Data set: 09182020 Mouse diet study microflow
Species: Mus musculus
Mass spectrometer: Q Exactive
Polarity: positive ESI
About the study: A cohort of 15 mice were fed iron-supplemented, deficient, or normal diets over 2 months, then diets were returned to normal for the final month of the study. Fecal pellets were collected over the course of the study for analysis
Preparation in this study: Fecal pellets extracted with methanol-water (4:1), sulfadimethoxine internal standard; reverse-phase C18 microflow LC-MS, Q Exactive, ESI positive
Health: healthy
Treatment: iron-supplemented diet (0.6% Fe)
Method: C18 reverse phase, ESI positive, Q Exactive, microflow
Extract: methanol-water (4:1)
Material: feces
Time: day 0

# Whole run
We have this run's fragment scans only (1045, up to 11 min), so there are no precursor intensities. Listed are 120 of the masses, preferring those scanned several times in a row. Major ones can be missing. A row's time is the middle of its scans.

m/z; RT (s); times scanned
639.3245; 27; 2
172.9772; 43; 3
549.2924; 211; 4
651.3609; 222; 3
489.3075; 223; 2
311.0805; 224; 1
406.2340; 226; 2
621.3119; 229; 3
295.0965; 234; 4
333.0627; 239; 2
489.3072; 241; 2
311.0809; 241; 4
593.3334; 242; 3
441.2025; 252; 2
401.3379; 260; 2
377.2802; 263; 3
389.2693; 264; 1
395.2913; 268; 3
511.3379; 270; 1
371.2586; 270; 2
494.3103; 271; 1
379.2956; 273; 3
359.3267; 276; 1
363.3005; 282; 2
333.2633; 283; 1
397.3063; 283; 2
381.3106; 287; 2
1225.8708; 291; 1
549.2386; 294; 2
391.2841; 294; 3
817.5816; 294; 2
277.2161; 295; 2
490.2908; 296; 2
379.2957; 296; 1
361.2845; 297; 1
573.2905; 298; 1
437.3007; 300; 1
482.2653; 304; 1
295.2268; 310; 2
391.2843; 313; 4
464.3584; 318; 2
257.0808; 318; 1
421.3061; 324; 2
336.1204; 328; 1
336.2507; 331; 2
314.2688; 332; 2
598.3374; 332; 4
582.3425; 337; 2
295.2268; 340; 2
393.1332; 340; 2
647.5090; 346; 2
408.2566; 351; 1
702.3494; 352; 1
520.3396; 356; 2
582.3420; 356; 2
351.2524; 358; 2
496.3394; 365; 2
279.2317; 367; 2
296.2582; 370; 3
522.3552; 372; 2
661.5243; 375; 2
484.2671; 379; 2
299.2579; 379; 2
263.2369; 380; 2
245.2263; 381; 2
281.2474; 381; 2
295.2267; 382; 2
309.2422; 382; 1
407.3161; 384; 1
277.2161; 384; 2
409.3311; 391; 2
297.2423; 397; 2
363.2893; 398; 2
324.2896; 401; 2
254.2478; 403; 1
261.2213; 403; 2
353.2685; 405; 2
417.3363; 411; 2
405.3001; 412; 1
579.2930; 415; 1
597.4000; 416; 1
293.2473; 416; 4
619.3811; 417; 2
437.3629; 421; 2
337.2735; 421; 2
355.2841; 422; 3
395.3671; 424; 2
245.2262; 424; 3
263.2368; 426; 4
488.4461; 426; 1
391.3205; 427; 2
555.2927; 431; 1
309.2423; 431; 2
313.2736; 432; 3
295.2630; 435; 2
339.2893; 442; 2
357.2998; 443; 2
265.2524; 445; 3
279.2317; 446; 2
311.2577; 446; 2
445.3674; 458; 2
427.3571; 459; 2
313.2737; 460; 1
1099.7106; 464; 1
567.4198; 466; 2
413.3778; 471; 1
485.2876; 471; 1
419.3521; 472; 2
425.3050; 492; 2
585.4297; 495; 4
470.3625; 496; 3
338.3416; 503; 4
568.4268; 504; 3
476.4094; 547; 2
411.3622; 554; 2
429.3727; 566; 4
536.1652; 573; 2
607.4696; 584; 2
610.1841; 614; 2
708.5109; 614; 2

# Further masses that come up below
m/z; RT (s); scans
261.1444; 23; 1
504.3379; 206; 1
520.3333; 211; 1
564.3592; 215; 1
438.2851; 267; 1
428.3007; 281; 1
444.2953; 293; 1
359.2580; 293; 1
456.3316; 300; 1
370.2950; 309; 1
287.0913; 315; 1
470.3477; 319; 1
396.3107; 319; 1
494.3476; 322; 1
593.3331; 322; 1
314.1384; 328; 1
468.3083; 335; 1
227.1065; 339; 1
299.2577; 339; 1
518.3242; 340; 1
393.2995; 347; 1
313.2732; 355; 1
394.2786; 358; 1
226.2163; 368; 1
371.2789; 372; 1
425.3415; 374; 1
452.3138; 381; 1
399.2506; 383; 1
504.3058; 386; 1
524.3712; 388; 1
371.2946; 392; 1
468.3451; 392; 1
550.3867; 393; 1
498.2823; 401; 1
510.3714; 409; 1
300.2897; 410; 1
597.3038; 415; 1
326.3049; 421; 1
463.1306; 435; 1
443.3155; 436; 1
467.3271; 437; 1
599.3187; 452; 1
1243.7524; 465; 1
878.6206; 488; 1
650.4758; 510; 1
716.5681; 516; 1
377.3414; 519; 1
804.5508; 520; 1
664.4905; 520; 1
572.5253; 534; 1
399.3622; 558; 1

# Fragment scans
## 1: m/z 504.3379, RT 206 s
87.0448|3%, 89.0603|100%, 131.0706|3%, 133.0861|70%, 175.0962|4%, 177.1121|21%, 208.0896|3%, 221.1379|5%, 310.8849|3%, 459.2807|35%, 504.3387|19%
Tentatively CCOCCOCCOCCOCCOCCOCCOCCOCCOCCOCCO (C22H46O11, [M+NH4]+). (p = 0.64). Likely class: Organooxygen compounds.
Peak assignments:
- m/z 89.0603 C4H9O2+
- m/z 133.0861 C6H13O3+
- m/z 177.1121 C8H17O4+
- m/z 459.2807 C20H43O11+ (loss of C2H7N)
- m/z 504.3387 C22H50NO11+ precursor
Structure candidates for C22H46O11 [M+NH4]+, most likely first:
- CCOCCOCCOCCOCCOCCOCCOCCOCCOCCOCCO, p=64%
- OCCOCCOCCOCCOCCCCOCCOCCOCCOCCOCCO, p=3%
- other, p=33%

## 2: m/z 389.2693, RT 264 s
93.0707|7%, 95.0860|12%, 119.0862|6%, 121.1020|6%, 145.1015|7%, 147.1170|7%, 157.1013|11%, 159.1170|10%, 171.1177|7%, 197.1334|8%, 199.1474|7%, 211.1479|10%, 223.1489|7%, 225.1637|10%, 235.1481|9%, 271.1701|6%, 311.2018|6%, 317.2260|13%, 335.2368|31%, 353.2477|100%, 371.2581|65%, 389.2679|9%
Putatively 3alpha,6beta,7beta,12alpha-Tetrahydroxy-5beta-cholan-24-oic Acid (C24H40O6, [M+H-2H2O]+): CC(CCC(=O)O)C1CCC2C3C(O)C(O)C4CC(O)CCC4(C)C3CC(O)C12C. (Steroids and steroid derivatives).
Peak assignments:
- m/z 95.0860 C7H11+
- m/z 119.0862 C9H11+
- m/z 145.1015 C11H13+
- m/z 147.1170 C11H15+
- m/z 157.1013 C12H13+
- m/z 159.1170 C12H15+
- m/z 171.1177 C13H15+
- m/z 197.1334 C15H17+
- m/z 211.1479 C16H19+
- m/z 225.1637 C17H21+
- m/z 271.1701 C18H23O2+
- m/z 311.2018 C21H27O2+
- m/z 335.2368 C24H31O+ (loss of 3 H2O)
- m/z 353.2477 C24H33O2+ (loss of 2 H2O)
- m/z 371.2581 C24H35O3+ (loss of H2O)
- m/z 389.2679 C24H37O4+ precursor

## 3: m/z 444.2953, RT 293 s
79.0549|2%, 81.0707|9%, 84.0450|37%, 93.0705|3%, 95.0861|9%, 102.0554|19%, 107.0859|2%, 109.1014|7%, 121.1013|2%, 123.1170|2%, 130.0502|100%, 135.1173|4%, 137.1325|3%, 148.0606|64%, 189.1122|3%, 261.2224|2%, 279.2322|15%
[M+H]+ of C23H41NO7; a weak lead is 2-(17-carboxyheptadecanoylamino)pentanedioic acid, O=C(O)CCCCCCCCCCCCCCCCC(=O)NC(CCC(=O)O)C(=O)O or something close to it. (p = 0.52). Likely class: Carboxylic acids and derivatives.
Peak assignments:
- m/z 81.0707 C6H9+
- m/z 84.0450 C4H6NO+
- m/z 95.0861 C7H11+
- m/z 102.0554 C4H8NO2+
- m/z 109.1014 C8H13+
- m/z 130.0502 C5H8NO3+
- m/z 148.0606 C5H10NO4+
- m/z 279.2322 C18H31O2+
Structure candidates for C23H41NO7 [M+H]+, most likely first:
- 2-(17-carboxyheptadecanoylamino)pentanedioic acid, O=C(O)CCCCCCCCCCCCCCCCC(=O)NC(CCC(=O)O)C(=O)O, p=17%
- O=C(O)CCC(NC(=O)CCCCCCCC1OC1CCCCCCCCO)C(=O)O (in silico), p=5%
- CCCCCCC(O)CC1OC1CCCCCCCC(=O)NC(CCC(=O)O)C(=O)O (in silico), p=4%
- other, p=74%

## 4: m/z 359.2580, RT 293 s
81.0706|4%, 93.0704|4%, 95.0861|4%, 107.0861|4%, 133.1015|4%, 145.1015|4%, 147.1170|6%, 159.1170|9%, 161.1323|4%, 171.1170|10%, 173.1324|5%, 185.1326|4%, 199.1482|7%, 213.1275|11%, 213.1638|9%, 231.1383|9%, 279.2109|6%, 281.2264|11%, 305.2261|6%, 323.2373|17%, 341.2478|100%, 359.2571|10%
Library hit: CC(CC(=O)O)C1CCC2C3C(O)CC4CC(O)CCC4(C)C3CC(O)C12C; C23H38O5; [M+H-2H2O]+.
Peak assignments:
- m/z 107.0861 C8H11+
- m/z 133.1015 C10H13+
- m/z 145.1015 C11H13+
- m/z 147.1170 C11H15+
- m/z 159.1170 C12H15+
- m/z 161.1323 C12H17+
- m/z 171.1170 C13H15+
- m/z 173.1324 C13H17+
- m/z 185.1326 C14H17+
- m/z 199.1482 C15H19+
- m/z 213.1275 C15H17O+
- m/z 213.1638 C16H21+
- m/z 231.1383 C15H19O2+
- m/z 279.2109 C21H27+
- m/z 281.2264 C21H29+ (loss of C2H6O3)
- m/z 323.2373 C23H31O+ (loss of 2 H2O)
- m/z 341.2478 C23H33O2+ (loss of H2O)
- m/z 359.2571 C23H35O3+ precursor

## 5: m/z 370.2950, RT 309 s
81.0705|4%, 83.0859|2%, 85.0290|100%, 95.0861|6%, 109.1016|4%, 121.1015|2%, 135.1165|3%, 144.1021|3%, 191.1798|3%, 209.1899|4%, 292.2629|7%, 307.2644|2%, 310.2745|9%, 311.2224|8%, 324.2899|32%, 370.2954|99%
Fragments are those of a acylcarnitine. Mass fits CAR 14:1, C21H39NO4, as [M+H]+.
Peak assignments:
- m/z 81.0705 C6H9+
- m/z 85.0290 C4H5O2+
- m/z 95.0861 C7H11+
- m/z 209.1899 C14H25O+
- m/z 310.2745 C19H36NO2+ (loss of C2H4O2)
- m/z 311.2224 C18H31O4+ (loss of C3H9N)
- m/z 324.2899 C20H38NO2+ (loss of CH2O2)
- m/z 370.2954 C21H40NO4+ precursor

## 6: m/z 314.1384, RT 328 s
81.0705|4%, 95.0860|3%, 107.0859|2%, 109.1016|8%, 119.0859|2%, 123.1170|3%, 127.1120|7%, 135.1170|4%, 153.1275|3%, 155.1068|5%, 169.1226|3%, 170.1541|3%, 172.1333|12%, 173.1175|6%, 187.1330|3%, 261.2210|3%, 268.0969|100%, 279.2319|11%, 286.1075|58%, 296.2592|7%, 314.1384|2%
[M+H]+ of C18H19NO4, probably Coumarin 314, CCOC(=O)c1cc2cc3c4c(c2oc1=O)CCCN4CCC3. (p = 0.79). Likely class: Coumarins and derivatives.
Peak assignments:
- m/z 109.1016 C8H13+
- m/z 127.1120 C8H15O+
- m/z 135.1170 C10H15+
- m/z 155.1068 C9H15O2+
- m/z 268.0969 C16H14NO3+ (loss of C2H6O)
- m/z 286.1075 C16H16NO4+ (loss of C2H4)
- m/z 314.1384 C18H20NO4+ precursor
Structure candidates for C18H19NO4 [M+H]+, most likely first:
- Coumarin 314, CCOC(=O)c1cc2cc3c4c(c2oc1=O)CCCN4CCC3, p=79%
- other, p=21%

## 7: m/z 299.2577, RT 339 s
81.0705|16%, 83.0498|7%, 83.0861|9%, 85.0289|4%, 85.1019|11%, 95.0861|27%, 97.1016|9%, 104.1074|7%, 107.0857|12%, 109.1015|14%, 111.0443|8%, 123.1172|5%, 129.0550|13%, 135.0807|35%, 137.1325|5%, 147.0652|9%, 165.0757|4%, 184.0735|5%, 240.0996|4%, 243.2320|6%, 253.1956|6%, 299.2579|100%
A weak lead: MG 15:0, C18H36O4, [M+H-H2O]+. (p = 0.54).
Peak assignments:
- m/z 81.0705 C6H9+
- m/z 83.0498 C5H7O+
- m/z 83.0861 C6H11+
- m/z 85.0289 C4H5O2+
- m/z 85.1019 C6H13+
- m/z 95.0861 C7H11+
- m/z 97.1016 C7H13+
- m/z 107.0857 C8H11+
- m/z 109.1015 C8H13+
- m/z 111.0443 C6H7O2+
- m/z 123.1172 C9H15+
- m/z 129.0550 C6H9O3+
- m/z 135.0807 C9H11O+
- m/z 137.1325 C10H17+
- m/z 243.2320 C15H31O2+ (loss of C3H4O)
- m/z 299.2579 C18H35O3+ precursor

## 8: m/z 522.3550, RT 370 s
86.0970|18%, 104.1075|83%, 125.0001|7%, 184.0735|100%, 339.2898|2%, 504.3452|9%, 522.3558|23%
lysophosphatidylcholine; LPC 18:1; C26H52NO7P; [M+H]+.
Peak assignments:
- m/z 86.0970 C5H12N+
- m/z 104.1075 C5H14NO+
- m/z 125.0001 C2H6O4P+
- m/z 184.0735 C5H15NO4P+
- m/z 504.3452 C26H51NO6P+ (loss of H2O)
- m/z 522.3558 C26H53NO7P+ precursor

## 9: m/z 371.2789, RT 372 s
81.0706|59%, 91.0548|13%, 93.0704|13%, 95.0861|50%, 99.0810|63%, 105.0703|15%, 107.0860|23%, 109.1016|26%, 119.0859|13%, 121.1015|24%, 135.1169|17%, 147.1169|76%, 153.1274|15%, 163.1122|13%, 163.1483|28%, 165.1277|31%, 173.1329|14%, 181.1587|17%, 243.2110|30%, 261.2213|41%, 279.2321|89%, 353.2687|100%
Probably MG 18:2;O, C21H38O5, as [M+H]+. (p = 0.71).
Peak assignments:
- m/z 81.0706 C6H9+
- m/z 91.0548 C7H7+
- m/z 93.0704 C7H9+
- m/z 95.0861 C7H11+
- m/z 99.0810 C6H11O+
- m/z 105.0703 C8H9+
- m/z 107.0860 C8H11+
- m/z 109.1016 C8H13+
- m/z 119.0859 C9H11+
- m/z 135.1169 C10H15+
- m/z 147.1169 C11H15+
- m/z 153.1274 C10H17O+
- m/z 163.1122 C11H15O+
- m/z 163.1483 C12H19+
- m/z 165.1277 C11H17O+
- m/z 173.1329 C13H17+
- m/z 181.1587 C12H21O+
- m/z 243.2110 C18H27+
- m/z 261.2213 C18H29O+
- m/z 279.2321 C18H31O2+ (loss of C3H8O3)
- m/z 353.2687 C21H37O4+ (loss of H2O)

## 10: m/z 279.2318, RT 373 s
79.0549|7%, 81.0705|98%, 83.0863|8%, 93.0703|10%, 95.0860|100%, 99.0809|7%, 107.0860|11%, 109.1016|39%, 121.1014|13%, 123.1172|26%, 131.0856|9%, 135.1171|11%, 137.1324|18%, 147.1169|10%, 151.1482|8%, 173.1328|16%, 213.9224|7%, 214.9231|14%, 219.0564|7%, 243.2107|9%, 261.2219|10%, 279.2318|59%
FA 18:3, C18H30O2, [M+H]+ (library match). Belongs to fatty acid.
Peak assignments:
- m/z 79.0549 C6H7+
- m/z 81.0705 C6H9+
- m/z 83.0863 C6H11+
- m/z 93.0703 C7H9+
- m/z 95.0860 C7H11+
- m/z 107.0860 C8H11+
- m/z 109.1016 C8H13+
- m/z 123.1172 C9H15+
- m/z 131.0856 C10H11+
- m/z 135.1171 C10H15+
- m/z 137.1324 C10H17+
- m/z 147.1169 C11H15+
- m/z 151.1482 C11H19+
- m/z 261.2219 C18H29O+ (loss of H2O)
- m/z 279.2318 C18H31O2+ precursor

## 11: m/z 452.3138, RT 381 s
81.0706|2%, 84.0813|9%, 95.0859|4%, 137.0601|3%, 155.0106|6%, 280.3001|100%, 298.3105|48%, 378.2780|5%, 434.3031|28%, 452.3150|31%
A weak lead: LPE O-17:1, C22H46NO6P, [M+H]+. (p = 0.64).
Peak assignments:
- m/z 84.0813 C5H10N+
- m/z 95.0859 C7H11+
- m/z 155.0106 C3H8O5P+
- m/z 280.3001 C19H38N+
- m/z 298.3105 C19H40NO+
- m/z 378.2780 C19H41NO4P+ (loss of C3H6O2)
- m/z 434.3031 C22H45NO5P+ (loss of H2O)
- m/z 452.3150 C22H47NO6P+ precursor

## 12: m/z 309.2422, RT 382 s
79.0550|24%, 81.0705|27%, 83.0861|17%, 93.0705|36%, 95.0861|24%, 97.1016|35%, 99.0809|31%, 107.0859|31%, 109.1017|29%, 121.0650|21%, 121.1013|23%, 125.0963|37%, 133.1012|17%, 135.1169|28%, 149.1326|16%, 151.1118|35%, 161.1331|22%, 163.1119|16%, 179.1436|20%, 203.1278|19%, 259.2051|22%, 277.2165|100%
Probably FA 18:3;O methyl ester, C19H32O3, as [M+H]+. (p = 0.73).
Peak assignments:
- m/z 79.0550 C6H7+
- m/z 81.0705 C6H9+
- m/z 83.0861 C6H11+
- m/z 93.0705 C7H9+
- m/z 95.0861 C7H11+
- m/z 97.1016 C7H13+
- m/z 99.0809 C6H11O+
- m/z 107.0859 C8H11+
- m/z 109.1017 C8H13+
- m/z 121.0650 C8H9O+
- m/z 125.0963 C8H13O+
- m/z 133.1012 C10H13+
- m/z 135.1169 C10H15+
- m/z 149.1326 C11H17+
- m/z 151.1118 C10H15O+
- m/z 161.1331 C12H17+
- m/z 163.1119 C11H15O+
- m/z 179.1436 C12H19O+
- m/z 277.2165 C18H29O2+ (loss of CH4O)

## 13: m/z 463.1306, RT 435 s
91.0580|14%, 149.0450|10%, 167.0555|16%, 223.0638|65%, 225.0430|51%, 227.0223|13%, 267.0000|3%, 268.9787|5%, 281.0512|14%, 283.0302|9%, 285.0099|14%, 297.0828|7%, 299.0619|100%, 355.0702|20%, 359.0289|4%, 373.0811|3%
[M+H-2H2O]+ of C23H25F3N2O5S; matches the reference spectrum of CC1CN(c2ccc(OC(F)(F)F)cc2)CC(C)N1S(=O)(=O)c1cccc2c1CC(C(=O)O)C2.
Peak assignments:
- m/z 91.0580 C4H11S+
- m/z 281.0512 C16H11NO2S+•
- m/z 297.0828 C20H10FN2+
- m/z 299.0619 C16H13NO3S+•
- m/z 355.0702 C19H10F3N2O2+
- m/z 373.0811 C19H12F3N2O3+ (loss of C4H10S)

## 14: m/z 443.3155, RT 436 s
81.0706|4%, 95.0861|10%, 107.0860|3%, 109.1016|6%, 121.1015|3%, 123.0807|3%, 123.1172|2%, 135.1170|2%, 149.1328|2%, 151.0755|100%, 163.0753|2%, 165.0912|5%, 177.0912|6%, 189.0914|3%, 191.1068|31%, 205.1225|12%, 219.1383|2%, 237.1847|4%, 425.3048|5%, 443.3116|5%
[M+H]+ of C28H42O4; a weak lead is CC(=CCCC1(C)CCc2c(C)c(O)cc(C)c2O1)CCC=C(C)CCCC(C)C(=O)O or something close to it. (p = 0.51). Likely class: Prenol lipids.
Peak assignments:
- m/z 81.0706 C6H9+
- m/z 95.0861 C7H11+
- m/z 109.1016 C8H13+
- m/z 151.0755 C9H11O2+
- m/z 165.0912 C10H13O2+
- m/z 177.0912 C11H13O2+
- m/z 191.1068 C12H15O2+
- m/z 205.1225 C13H17O2+
- m/z 425.3048 C28H41O3+ (loss of H2O)
- m/z 443.3116 C28H43O4+ precursor
Structure candidates for C28H42O4 [M+H]+, most likely first:
- CC(=CCCC1(C)CCc2c(C)c(O)cc(C)c2O1)CCC=C(C)CCCC(C)C(=O)O, p=8%
- COc1cc(C)c2c(c1)CCC(C)(CCC=C(C)CCC=C(C)CCCC(C)C(=O)O)O2, p=8%
- CC(=CCCC1(C)CCc2cc(O)c(C)c(C)c2O1)CCC=C(C)CCCC(C)C(=O)O (in silico), p=7%
- COC(=O)C(C)CCCC(C)=CCCC(C)=CCCC1(C)CCc2cc(O)cc(C)c2O1, p=4%
- other, p=73%

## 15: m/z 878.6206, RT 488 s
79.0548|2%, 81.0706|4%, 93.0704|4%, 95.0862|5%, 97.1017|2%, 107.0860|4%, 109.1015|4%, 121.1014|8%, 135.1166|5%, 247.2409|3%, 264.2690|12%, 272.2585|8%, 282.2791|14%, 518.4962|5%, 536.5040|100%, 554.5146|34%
A weak lead: Hex2Cer 34:1;O3, C46H87NO14, [M+H]+. (p = 0.70).
Peak assignments:
- m/z 81.0706 C6H9+
- m/z 93.0704 C7H9+
- m/z 95.0862 C7H11+
- m/z 135.1166 C10H15+
- m/z 264.2690 C18H34N+
- m/z 272.2585 C16H34NO2+
- m/z 282.2791 C18H36NO+
- m/z 536.5040 C34H66NO3+
- m/z 554.5146 C34H68NO4+

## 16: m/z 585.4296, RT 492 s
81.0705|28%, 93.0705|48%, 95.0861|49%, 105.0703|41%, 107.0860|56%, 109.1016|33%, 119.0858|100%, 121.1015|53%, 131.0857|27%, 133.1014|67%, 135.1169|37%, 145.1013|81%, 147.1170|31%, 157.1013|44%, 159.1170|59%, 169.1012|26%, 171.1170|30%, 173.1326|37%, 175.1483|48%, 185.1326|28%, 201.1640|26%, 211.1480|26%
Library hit: Antheraxanthin; C40H56O3; [M+H]+; CC(C=CC=C(C)C=CC1=C(C)CC(O)CC1(C)C)=CC=CC=C(C)C=CC=C(C)C=CC12OC1(C)CC(O)CC2(C)C. Belongs to Prenol lipids.
Peak assignments:
- m/z 93.0705 C7H9+
- m/z 95.0861 C7H11+
- m/z 105.0703 C8H9+
- m/z 107.0860 C8H11+
- m/z 109.1016 C8H13+
- m/z 119.0858 C9H11+
- m/z 131.0857 C10H11+
- m/z 133.1014 C10H13+
- m/z 135.1169 C10H15+
- m/z 145.1013 C11H13+
- m/z 147.1170 C11H15+
- m/z 157.1013 C12H13+
- m/z 159.1170 C12H15+
- m/z 169.1012 C13H13+
- m/z 171.1170 C13H15+
- m/z 173.1326 C13H17+
- m/z 175.1483 C13H19+
- m/z 185.1326 C14H17+
- m/z 201.1640 C15H21+
- m/z 211.1480 C16H19+

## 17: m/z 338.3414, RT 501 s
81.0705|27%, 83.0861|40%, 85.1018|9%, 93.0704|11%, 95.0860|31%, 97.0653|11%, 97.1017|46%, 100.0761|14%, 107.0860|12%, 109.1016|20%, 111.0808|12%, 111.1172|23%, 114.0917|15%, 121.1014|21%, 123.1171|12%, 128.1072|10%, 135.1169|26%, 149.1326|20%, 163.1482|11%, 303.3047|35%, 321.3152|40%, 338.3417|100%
FA 22:1 amide, C22H43NO, [M+H]+ (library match). Compound class: fatty acid amide.
Peak assignments:
- m/z 81.0705 C6H9+
- m/z 83.0861 C6H11+
- m/z 85.1018 C6H13+
- m/z 93.0704 C7H9+
- m/z 95.0860 C7H11+
- m/z 97.0653 C6H9O+
- m/z 97.1017 C7H13+
- m/z 100.0761 C5H10NO+
- m/z 107.0860 C8H11+
- m/z 109.1016 C8H13+
- m/z 111.0808 C7H11O+
- m/z 111.1172 C8H15+
- m/z 114.0917 C6H12NO+
- m/z 123.1171 C9H15+
- m/z 128.1072 C7H14NO+
- m/z 135.1169 C10H15+
- m/z 149.1326 C11H17+
- m/z 163.1482 C12H19+
- m/z 303.3047 C22H39+ (loss of H2O + NH3)
- m/z 321.3152 C22H41O+ (loss of NH3)
- m/z 338.3417 C22H44NO+ precursor

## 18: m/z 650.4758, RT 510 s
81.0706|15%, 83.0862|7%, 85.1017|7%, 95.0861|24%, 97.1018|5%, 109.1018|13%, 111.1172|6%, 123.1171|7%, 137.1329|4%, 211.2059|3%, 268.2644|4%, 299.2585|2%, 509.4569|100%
Fragments are those of a phosphatidylethanolamine. Mass fits PE 29:0, C34H68NO8P, as [M+H]+.
Peak assignments:
- m/z 81.0706 C6H9+
- m/z 83.0862 C6H11+
- m/z 85.1017 C6H13+
- m/z 95.0861 C7H11+
- m/z 97.1018 C7H13+
- m/z 109.1018 C8H13+
- m/z 111.1172 C8H15+
- m/z 123.1171 C9H15+
- m/z 268.2644 C17H34NO+
- m/z 509.4569 C32H61O4+

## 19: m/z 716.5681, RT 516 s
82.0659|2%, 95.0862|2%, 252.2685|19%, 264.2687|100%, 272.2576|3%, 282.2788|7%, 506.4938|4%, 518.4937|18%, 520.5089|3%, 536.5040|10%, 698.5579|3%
Probably HexCer 34:1;O3, C40H77NO9, as [M+H]+. (p = 0.71).
Peak assignments:
- m/z 252.2685 C17H34N+
- m/z 264.2687 C18H34N+
- m/z 506.4938 C33H64NO2+
- m/z 518.4937 C34H64NO2+
- m/z 536.5040 C34H66NO3+

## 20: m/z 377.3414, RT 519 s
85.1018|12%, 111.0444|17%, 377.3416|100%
[M+H]+ of C25H44O2; probably 5-Nonadecylresorcinol, CCCCCCCCCCCCCCCCCCCc1cc(O)cc(O)c1 or a near isomer. (p = 0.75). Likely class: Phenols.
Peak assignments:
- m/z 85.1018 C6H13+
- m/z 111.0444 C6H7O2+
- m/z 377.3416 C25H45O2+ precursor

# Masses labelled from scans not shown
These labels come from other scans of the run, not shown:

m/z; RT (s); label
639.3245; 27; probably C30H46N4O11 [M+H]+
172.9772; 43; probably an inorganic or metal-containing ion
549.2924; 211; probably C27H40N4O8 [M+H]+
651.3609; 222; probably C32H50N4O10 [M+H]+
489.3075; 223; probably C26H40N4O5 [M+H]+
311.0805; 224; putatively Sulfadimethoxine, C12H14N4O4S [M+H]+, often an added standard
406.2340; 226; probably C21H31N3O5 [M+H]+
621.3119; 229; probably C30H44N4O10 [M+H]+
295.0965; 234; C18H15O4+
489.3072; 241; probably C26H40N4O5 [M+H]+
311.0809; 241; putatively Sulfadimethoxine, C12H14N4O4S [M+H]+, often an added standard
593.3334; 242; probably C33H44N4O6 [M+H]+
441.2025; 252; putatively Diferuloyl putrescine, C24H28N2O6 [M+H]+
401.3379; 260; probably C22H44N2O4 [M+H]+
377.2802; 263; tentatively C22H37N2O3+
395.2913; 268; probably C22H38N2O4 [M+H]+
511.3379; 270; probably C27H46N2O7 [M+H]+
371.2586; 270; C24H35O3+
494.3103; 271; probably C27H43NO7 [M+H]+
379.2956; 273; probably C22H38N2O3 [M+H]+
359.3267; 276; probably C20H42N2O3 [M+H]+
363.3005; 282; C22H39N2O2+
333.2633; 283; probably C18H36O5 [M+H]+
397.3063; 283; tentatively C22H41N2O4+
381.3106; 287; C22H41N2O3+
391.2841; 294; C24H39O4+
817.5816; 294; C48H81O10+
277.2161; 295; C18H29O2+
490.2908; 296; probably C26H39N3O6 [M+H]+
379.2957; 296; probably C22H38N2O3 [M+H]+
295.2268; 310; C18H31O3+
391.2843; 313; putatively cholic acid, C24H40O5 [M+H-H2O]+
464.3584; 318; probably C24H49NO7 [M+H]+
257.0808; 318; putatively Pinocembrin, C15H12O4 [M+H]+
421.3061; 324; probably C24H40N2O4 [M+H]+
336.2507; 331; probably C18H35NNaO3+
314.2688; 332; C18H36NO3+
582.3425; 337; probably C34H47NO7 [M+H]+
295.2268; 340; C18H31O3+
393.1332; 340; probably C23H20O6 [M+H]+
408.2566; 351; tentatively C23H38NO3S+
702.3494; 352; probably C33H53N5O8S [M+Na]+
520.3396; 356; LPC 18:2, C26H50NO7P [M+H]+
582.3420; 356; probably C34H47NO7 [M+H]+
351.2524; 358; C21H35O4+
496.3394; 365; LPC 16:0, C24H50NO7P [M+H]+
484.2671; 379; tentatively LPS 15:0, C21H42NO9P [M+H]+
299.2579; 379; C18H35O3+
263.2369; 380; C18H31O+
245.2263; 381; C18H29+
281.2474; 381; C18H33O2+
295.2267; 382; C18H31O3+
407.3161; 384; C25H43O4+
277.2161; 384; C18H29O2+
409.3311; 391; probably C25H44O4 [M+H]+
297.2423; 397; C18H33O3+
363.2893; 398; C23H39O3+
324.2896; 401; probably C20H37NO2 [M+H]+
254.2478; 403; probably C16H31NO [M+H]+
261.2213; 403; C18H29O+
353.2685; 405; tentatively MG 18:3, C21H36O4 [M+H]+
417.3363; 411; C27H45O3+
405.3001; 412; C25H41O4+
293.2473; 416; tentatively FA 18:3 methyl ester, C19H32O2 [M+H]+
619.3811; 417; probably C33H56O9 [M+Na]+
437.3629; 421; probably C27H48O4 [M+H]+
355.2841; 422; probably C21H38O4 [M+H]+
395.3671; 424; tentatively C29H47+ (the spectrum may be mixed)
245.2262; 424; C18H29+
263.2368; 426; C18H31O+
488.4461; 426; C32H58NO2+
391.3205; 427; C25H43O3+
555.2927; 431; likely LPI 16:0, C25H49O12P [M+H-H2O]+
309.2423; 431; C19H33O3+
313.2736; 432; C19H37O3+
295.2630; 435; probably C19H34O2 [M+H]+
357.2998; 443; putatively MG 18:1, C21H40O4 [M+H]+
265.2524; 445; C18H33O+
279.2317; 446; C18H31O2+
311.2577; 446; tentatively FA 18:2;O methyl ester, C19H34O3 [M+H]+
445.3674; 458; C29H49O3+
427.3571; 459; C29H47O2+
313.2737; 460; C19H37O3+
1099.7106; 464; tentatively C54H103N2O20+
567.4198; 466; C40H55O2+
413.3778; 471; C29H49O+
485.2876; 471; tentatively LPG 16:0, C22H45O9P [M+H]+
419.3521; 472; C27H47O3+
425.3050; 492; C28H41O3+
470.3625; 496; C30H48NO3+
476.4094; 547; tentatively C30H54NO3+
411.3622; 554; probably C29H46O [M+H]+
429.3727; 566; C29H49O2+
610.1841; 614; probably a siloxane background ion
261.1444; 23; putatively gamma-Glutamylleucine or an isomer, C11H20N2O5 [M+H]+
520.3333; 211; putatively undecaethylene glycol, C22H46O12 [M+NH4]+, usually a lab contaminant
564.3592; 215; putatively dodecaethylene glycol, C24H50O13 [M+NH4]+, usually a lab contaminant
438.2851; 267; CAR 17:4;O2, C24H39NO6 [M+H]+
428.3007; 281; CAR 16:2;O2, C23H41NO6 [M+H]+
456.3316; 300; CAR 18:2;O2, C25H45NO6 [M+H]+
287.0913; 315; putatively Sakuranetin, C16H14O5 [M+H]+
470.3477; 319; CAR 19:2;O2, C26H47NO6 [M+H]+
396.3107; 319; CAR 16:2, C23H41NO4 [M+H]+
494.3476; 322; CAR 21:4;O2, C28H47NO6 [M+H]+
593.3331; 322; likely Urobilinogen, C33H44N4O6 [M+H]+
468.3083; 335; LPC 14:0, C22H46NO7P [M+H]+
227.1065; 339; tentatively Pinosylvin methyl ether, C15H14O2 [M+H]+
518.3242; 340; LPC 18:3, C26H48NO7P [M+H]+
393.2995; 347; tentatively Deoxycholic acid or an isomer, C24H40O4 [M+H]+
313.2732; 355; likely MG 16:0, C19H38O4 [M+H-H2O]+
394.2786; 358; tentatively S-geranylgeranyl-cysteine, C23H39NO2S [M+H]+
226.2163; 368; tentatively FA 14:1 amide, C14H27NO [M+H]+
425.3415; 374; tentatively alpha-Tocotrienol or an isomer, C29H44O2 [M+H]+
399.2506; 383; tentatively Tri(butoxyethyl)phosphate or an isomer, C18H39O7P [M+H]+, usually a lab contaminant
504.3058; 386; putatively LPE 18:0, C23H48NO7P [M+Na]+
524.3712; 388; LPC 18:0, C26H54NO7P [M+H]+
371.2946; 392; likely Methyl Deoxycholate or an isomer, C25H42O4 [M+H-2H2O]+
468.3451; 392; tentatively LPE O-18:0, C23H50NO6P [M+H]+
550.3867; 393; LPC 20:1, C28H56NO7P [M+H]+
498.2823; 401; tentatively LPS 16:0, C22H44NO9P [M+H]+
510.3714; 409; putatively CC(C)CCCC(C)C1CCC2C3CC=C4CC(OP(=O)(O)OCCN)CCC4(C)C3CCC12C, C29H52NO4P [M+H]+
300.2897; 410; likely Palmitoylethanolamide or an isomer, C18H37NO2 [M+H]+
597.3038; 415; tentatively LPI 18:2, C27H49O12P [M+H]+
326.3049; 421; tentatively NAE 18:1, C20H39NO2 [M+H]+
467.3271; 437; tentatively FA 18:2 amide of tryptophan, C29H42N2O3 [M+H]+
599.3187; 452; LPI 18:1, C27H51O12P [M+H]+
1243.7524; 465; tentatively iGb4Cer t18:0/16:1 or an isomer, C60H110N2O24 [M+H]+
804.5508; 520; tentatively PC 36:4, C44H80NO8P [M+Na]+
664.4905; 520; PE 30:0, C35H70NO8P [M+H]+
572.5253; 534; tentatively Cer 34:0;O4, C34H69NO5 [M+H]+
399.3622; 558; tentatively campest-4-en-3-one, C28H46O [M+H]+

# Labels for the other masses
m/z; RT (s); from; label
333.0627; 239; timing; probably [M+Na]+ of the molecule that gives 311.0809 (putatively Sulfadimethoxine), often an added standard
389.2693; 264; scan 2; putatively 3alpha,6beta,7beta,12alpha-Tetrahydroxy-5beta-cholan-24-oic Acid, C24H40O6 [M+H-2H2O]+
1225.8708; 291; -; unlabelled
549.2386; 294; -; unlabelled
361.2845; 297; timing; probably [M+H-H2O]+ of the molecule that gives 379.2957 (C22H38N2O3)
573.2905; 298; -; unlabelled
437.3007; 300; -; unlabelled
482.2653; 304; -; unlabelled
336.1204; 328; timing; probably [M+Na]+ of the molecule that gives 314.1384 (likely Coumarin 314), usually a lab contaminant
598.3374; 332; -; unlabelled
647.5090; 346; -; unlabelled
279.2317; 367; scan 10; putatively FA 18:3, C18H30O2 [M+H]+
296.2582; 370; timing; probably [M+NH4]+ of the molecule that gives 279.2317 (putatively FA 18:3)
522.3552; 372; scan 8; LPC 18:1, C26H52NO7P [M+H]+
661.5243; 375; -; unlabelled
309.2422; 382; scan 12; likely FA 18:3;O methyl ester, C19H32O3 [M+H]+
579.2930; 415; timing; probably [M+H-H2O]+ of the molecule that gives 597.3038 (tentatively LPI 18:2)
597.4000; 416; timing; probably [M+H]+ of the molecule that gives 619.3811 (C33H56O9)
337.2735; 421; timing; probably [M+H-H2O]+ of the molecule that gives 355.2841 (C21H38O4)
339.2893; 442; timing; probably [M+H-H2O]+ of the molecule that gives 357.2998 (putatively MG 18:1)
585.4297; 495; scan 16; putatively Antheraxanthin, C40H56O3 [M+H]+
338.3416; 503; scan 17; putatively FA 22:1 amide, C22H43NO [M+H]+, usually a lab contaminant
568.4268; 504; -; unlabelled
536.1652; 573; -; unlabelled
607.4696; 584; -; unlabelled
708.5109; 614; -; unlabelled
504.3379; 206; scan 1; tentatively CCOCCOCCOCCOCCOCCOCCOCCOCCOCCOCCO, C22H46O11 [M+NH4]+, usually a lab contaminant
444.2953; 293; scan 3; tentatively 2-(17-carboxyheptadecanoylamino)pentanedioic acid or an isomer, C23H41NO7 [M+H]+
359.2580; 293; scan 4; putatively CC(CC(=O)O)C1CCC2C3C(O)CC4CC(O)CCC4(C)C3CC(O)C12C, C23H38O5 [M+H-2H2O]+
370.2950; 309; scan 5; CAR 14:1, C21H39NO4 [M+H]+
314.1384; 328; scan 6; likely Coumarin 314, C18H19NO4 [M+H]+, usually a lab contaminant
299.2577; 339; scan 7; tentatively MG 15:0, C18H36O4 [M+H-H2O]+
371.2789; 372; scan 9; likely MG 18:2;O, C21H38O5 [M+H]+
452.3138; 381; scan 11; tentatively LPE O-17:1, C22H46NO6P [M+H]+
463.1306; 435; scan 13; putatively CC1CN(c2ccc(OC(F)(F)F)cc2)CC(C)N1S(=O)(=O)c1cccc2c1CC(C(=O)O)C2, C23H25F3N2O5S [M+H-2H2O]+
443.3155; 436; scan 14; tentatively CC(=CCCC1(C)CCc2c(C)c(O)cc(C)c2O1)CCC=C(C)CCCC(C)C(=O)O or an isomer, C28H42O4 [M+H]+
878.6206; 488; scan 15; tentatively Hex2Cer 34:1;O3, C46H87NO14 [M+H]+
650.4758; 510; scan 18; PE 29:0, C34H68NO8P [M+H]+
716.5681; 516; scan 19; likely HexCer 34:1;O3, C40H77NO9 [M+H]+
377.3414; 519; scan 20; likely 5-Nonadecylresorcinol or an isomer, C25H44O2 [M+H]+

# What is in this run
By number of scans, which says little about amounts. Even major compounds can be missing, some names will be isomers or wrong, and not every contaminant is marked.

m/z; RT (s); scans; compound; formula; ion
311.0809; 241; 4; putatively Sulfadimethoxine, often an added standard; C12H14N4O4S; [M+H]+
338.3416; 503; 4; putatively FA 22:1 amide, usually a lab contaminant; C22H43NO; [M+H]+
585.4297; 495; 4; putatively Antheraxanthin; C40H56O3; [M+H]+
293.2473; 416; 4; tentatively FA 18:3 methyl ester; C19H32O2; [M+H]+
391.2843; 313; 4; putatively cholic acid; C24H40O5; [M+H-H2O]+
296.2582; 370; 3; putatively FA 18:3; C18H30O2; probably [M+NH4]+
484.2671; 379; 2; tentatively LPS 15:0; C21H42NO9P; [M+H]+
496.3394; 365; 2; LPC 16:0; C24H50NO7P; [M+H]+
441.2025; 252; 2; putatively Diferuloyl putrescine; C24H28N2O6; [M+H]+
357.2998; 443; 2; putatively MG 18:1; C21H40O4; [M+H]+
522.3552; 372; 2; LPC 18:1; C26H52NO7P; [M+H]+
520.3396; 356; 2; LPC 18:2; C26H50NO7P; [M+H]+
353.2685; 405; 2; tentatively MG 18:3; C21H36O4; [M+H]+
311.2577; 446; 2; tentatively FA 18:2;O methyl ester; C19H34O3; [M+H]+
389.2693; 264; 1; putatively 3alpha,6beta,7beta,12alpha-Tetrahydroxy-5beta-cholan-24-oic Acid; C24H40O6; [M+H-2H2O]+
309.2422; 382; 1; likely FA 18:3;O methyl ester; C19H32O3; [M+H]+
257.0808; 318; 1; putatively Pinocembrin; C15H12O4; [M+H]+
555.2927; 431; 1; likely LPI 16:0; C25H49O12P; [M+H-H2O]+
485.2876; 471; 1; tentatively LPG 16:0; C22H45O9P; [M+H]+
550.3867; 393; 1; LPC 20:1; C28H56NO7P; [M+H]+
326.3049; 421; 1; tentatively NAE 18:1; C20H39NO2; [M+H]+
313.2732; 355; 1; likely MG 16:0; C19H38O4; [M+H-H2O]+
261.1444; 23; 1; putatively gamma-Glutamylleucine or an isomer; C11H20N2O5; [M+H]+
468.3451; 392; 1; tentatively LPE O-18:0; C23H50NO6P; [M+H]+
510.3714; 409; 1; putatively CC(C)CCCC(C)C1CCC2C3CC=C4CC(OP(=O)(O)OCCN)CCC4(C)C3CCC12C; C29H52NO4P; [M+H]+
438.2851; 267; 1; CAR 17:4;O2; C24H39NO6; [M+H]+
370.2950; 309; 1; CAR 14:1; C21H39NO4; [M+H]+
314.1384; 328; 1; likely Coumarin 314, usually a lab contaminant; C18H19NO4; [M+H]+
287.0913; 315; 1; putatively Sakuranetin; C16H14O5; [M+H]+
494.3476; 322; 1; CAR 21:4;O2; C28H47NO6; [M+H]+
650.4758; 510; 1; PE 29:0; C34H68NO8P; [M+H]+
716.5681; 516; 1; likely HexCer 34:1;O3; C40H77NO9; [M+H]+
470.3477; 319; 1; CAR 19:2;O2; C26H47NO6; [M+H]+
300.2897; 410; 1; likely Palmitoylethanolamide or an isomer; C18H37NO2; [M+H]+
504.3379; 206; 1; tentatively CCOCCOCCOCCOCCOCCOCCOCCOCCOCCOCCO, usually a lab contaminant; C22H46O11; [M+NH4]+
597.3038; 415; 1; tentatively LPI 18:2; C27H49O12P; [M+H]+
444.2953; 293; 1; tentatively 2-(17-carboxyheptadecanoylamino)pentanedioic acid or an isomer; C23H41NO7; [M+H]+
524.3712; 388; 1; LPC 18:0; C26H54NO7P; [M+H]+
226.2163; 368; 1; tentatively FA 14:1 amide; C14H27NO; [M+H]+
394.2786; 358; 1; tentatively S-geranylgeranyl-cysteine; C23H39NO2S; [M+H]+
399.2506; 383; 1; tentatively Tri(butoxyethyl)phosphate or an isomer, usually a lab contaminant; C18H39O7P; [M+H]+
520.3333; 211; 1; putatively undecaethylene glycol, usually a lab contaminant; C22H46O12; [M+NH4]+
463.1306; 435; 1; putatively CC1CN(c2ccc(OC(F)(F)F)cc2)CC(C)N1S(=O)(=O)c1cccc2c1CC(C(=O)O)C2; C23H25F3N2O5S; [M+H-2H2O]+
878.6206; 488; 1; tentatively Hex2Cer 34:1;O3; C46H87NO14; [M+H]+
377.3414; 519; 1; likely 5-Nonadecylresorcinol or an isomer; C25H44O2; [M+H]+
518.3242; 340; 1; LPC 18:3; C26H48NO7P; [M+H]+
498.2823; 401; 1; tentatively LPS 16:0; C22H44NO9P; [M+H]+
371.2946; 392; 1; likely Methyl Deoxycholate or an isomer; C25H42O4; [M+H-2H2O]+
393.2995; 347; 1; tentatively Deoxycholic acid or an isomer; C24H40O4; [M+H]+
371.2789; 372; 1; likely MG 18:2;O; C21H38O5; [M+H]+
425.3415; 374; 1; tentatively alpha-Tocotrienol or an isomer; C29H44O2; [M+H]+
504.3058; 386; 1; putatively LPE 18:0; C23H48NO7P; [M+Na]+
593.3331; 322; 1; likely Urobilinogen; C33H44N4O6; [M+H]+
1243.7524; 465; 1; tentatively iGb4Cer t18:0/16:1 or an isomer; C60H110N2O24; [M+H]+
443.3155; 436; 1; tentatively CC(=CCCC1(C)CCc2c(C)c(O)cc(C)c2O1)CCC=C(C)CCCC(C)C(=O)O or an isomer; C28H42O4; [M+H]+
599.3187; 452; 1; LPI 18:1; C27H51O12P; [M+H]+
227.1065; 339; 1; tentatively Pinosylvin methyl ether; C15H14O2; [M+H]+
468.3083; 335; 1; LPC 14:0; C22H46NO7P; [M+H]+
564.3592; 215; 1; putatively dodecaethylene glycol, usually a lab contaminant; C24H50O13; [M+NH4]+
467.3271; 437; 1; tentatively FA 18:2 amide of tryptophan; C29H42N2O3; [M+H]+
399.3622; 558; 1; tentatively campest-4-en-3-one; C28H46O; [M+H]+
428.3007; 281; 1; CAR 16:2;O2; C23H41NO6; [M+H]+
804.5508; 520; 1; tentatively PC 36:4; C44H80NO8P; [M+Na]+
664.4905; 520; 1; PE 30:0; C35H70NO8P; [M+H]+
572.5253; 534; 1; tentatively Cer 34:0;O4; C34H69NO5; [M+H]+
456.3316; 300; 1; CAR 18:2;O2; C25H45NO6; [M+H]+
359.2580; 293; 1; putatively CC(CC(=O)O)C1CCC2C3C(O)CC4CC(O)CCC4(C)C3CC(O)C12C; C23H38O5; [M+H-2H2O]+
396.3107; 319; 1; CAR 16:2; C23H41NO4; [M+H]+
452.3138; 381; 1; tentatively LPE O-17:1; C22H46NO6P; [M+H]+
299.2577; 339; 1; tentatively MG 15:0; C18H36O4; [M+H-H2O]+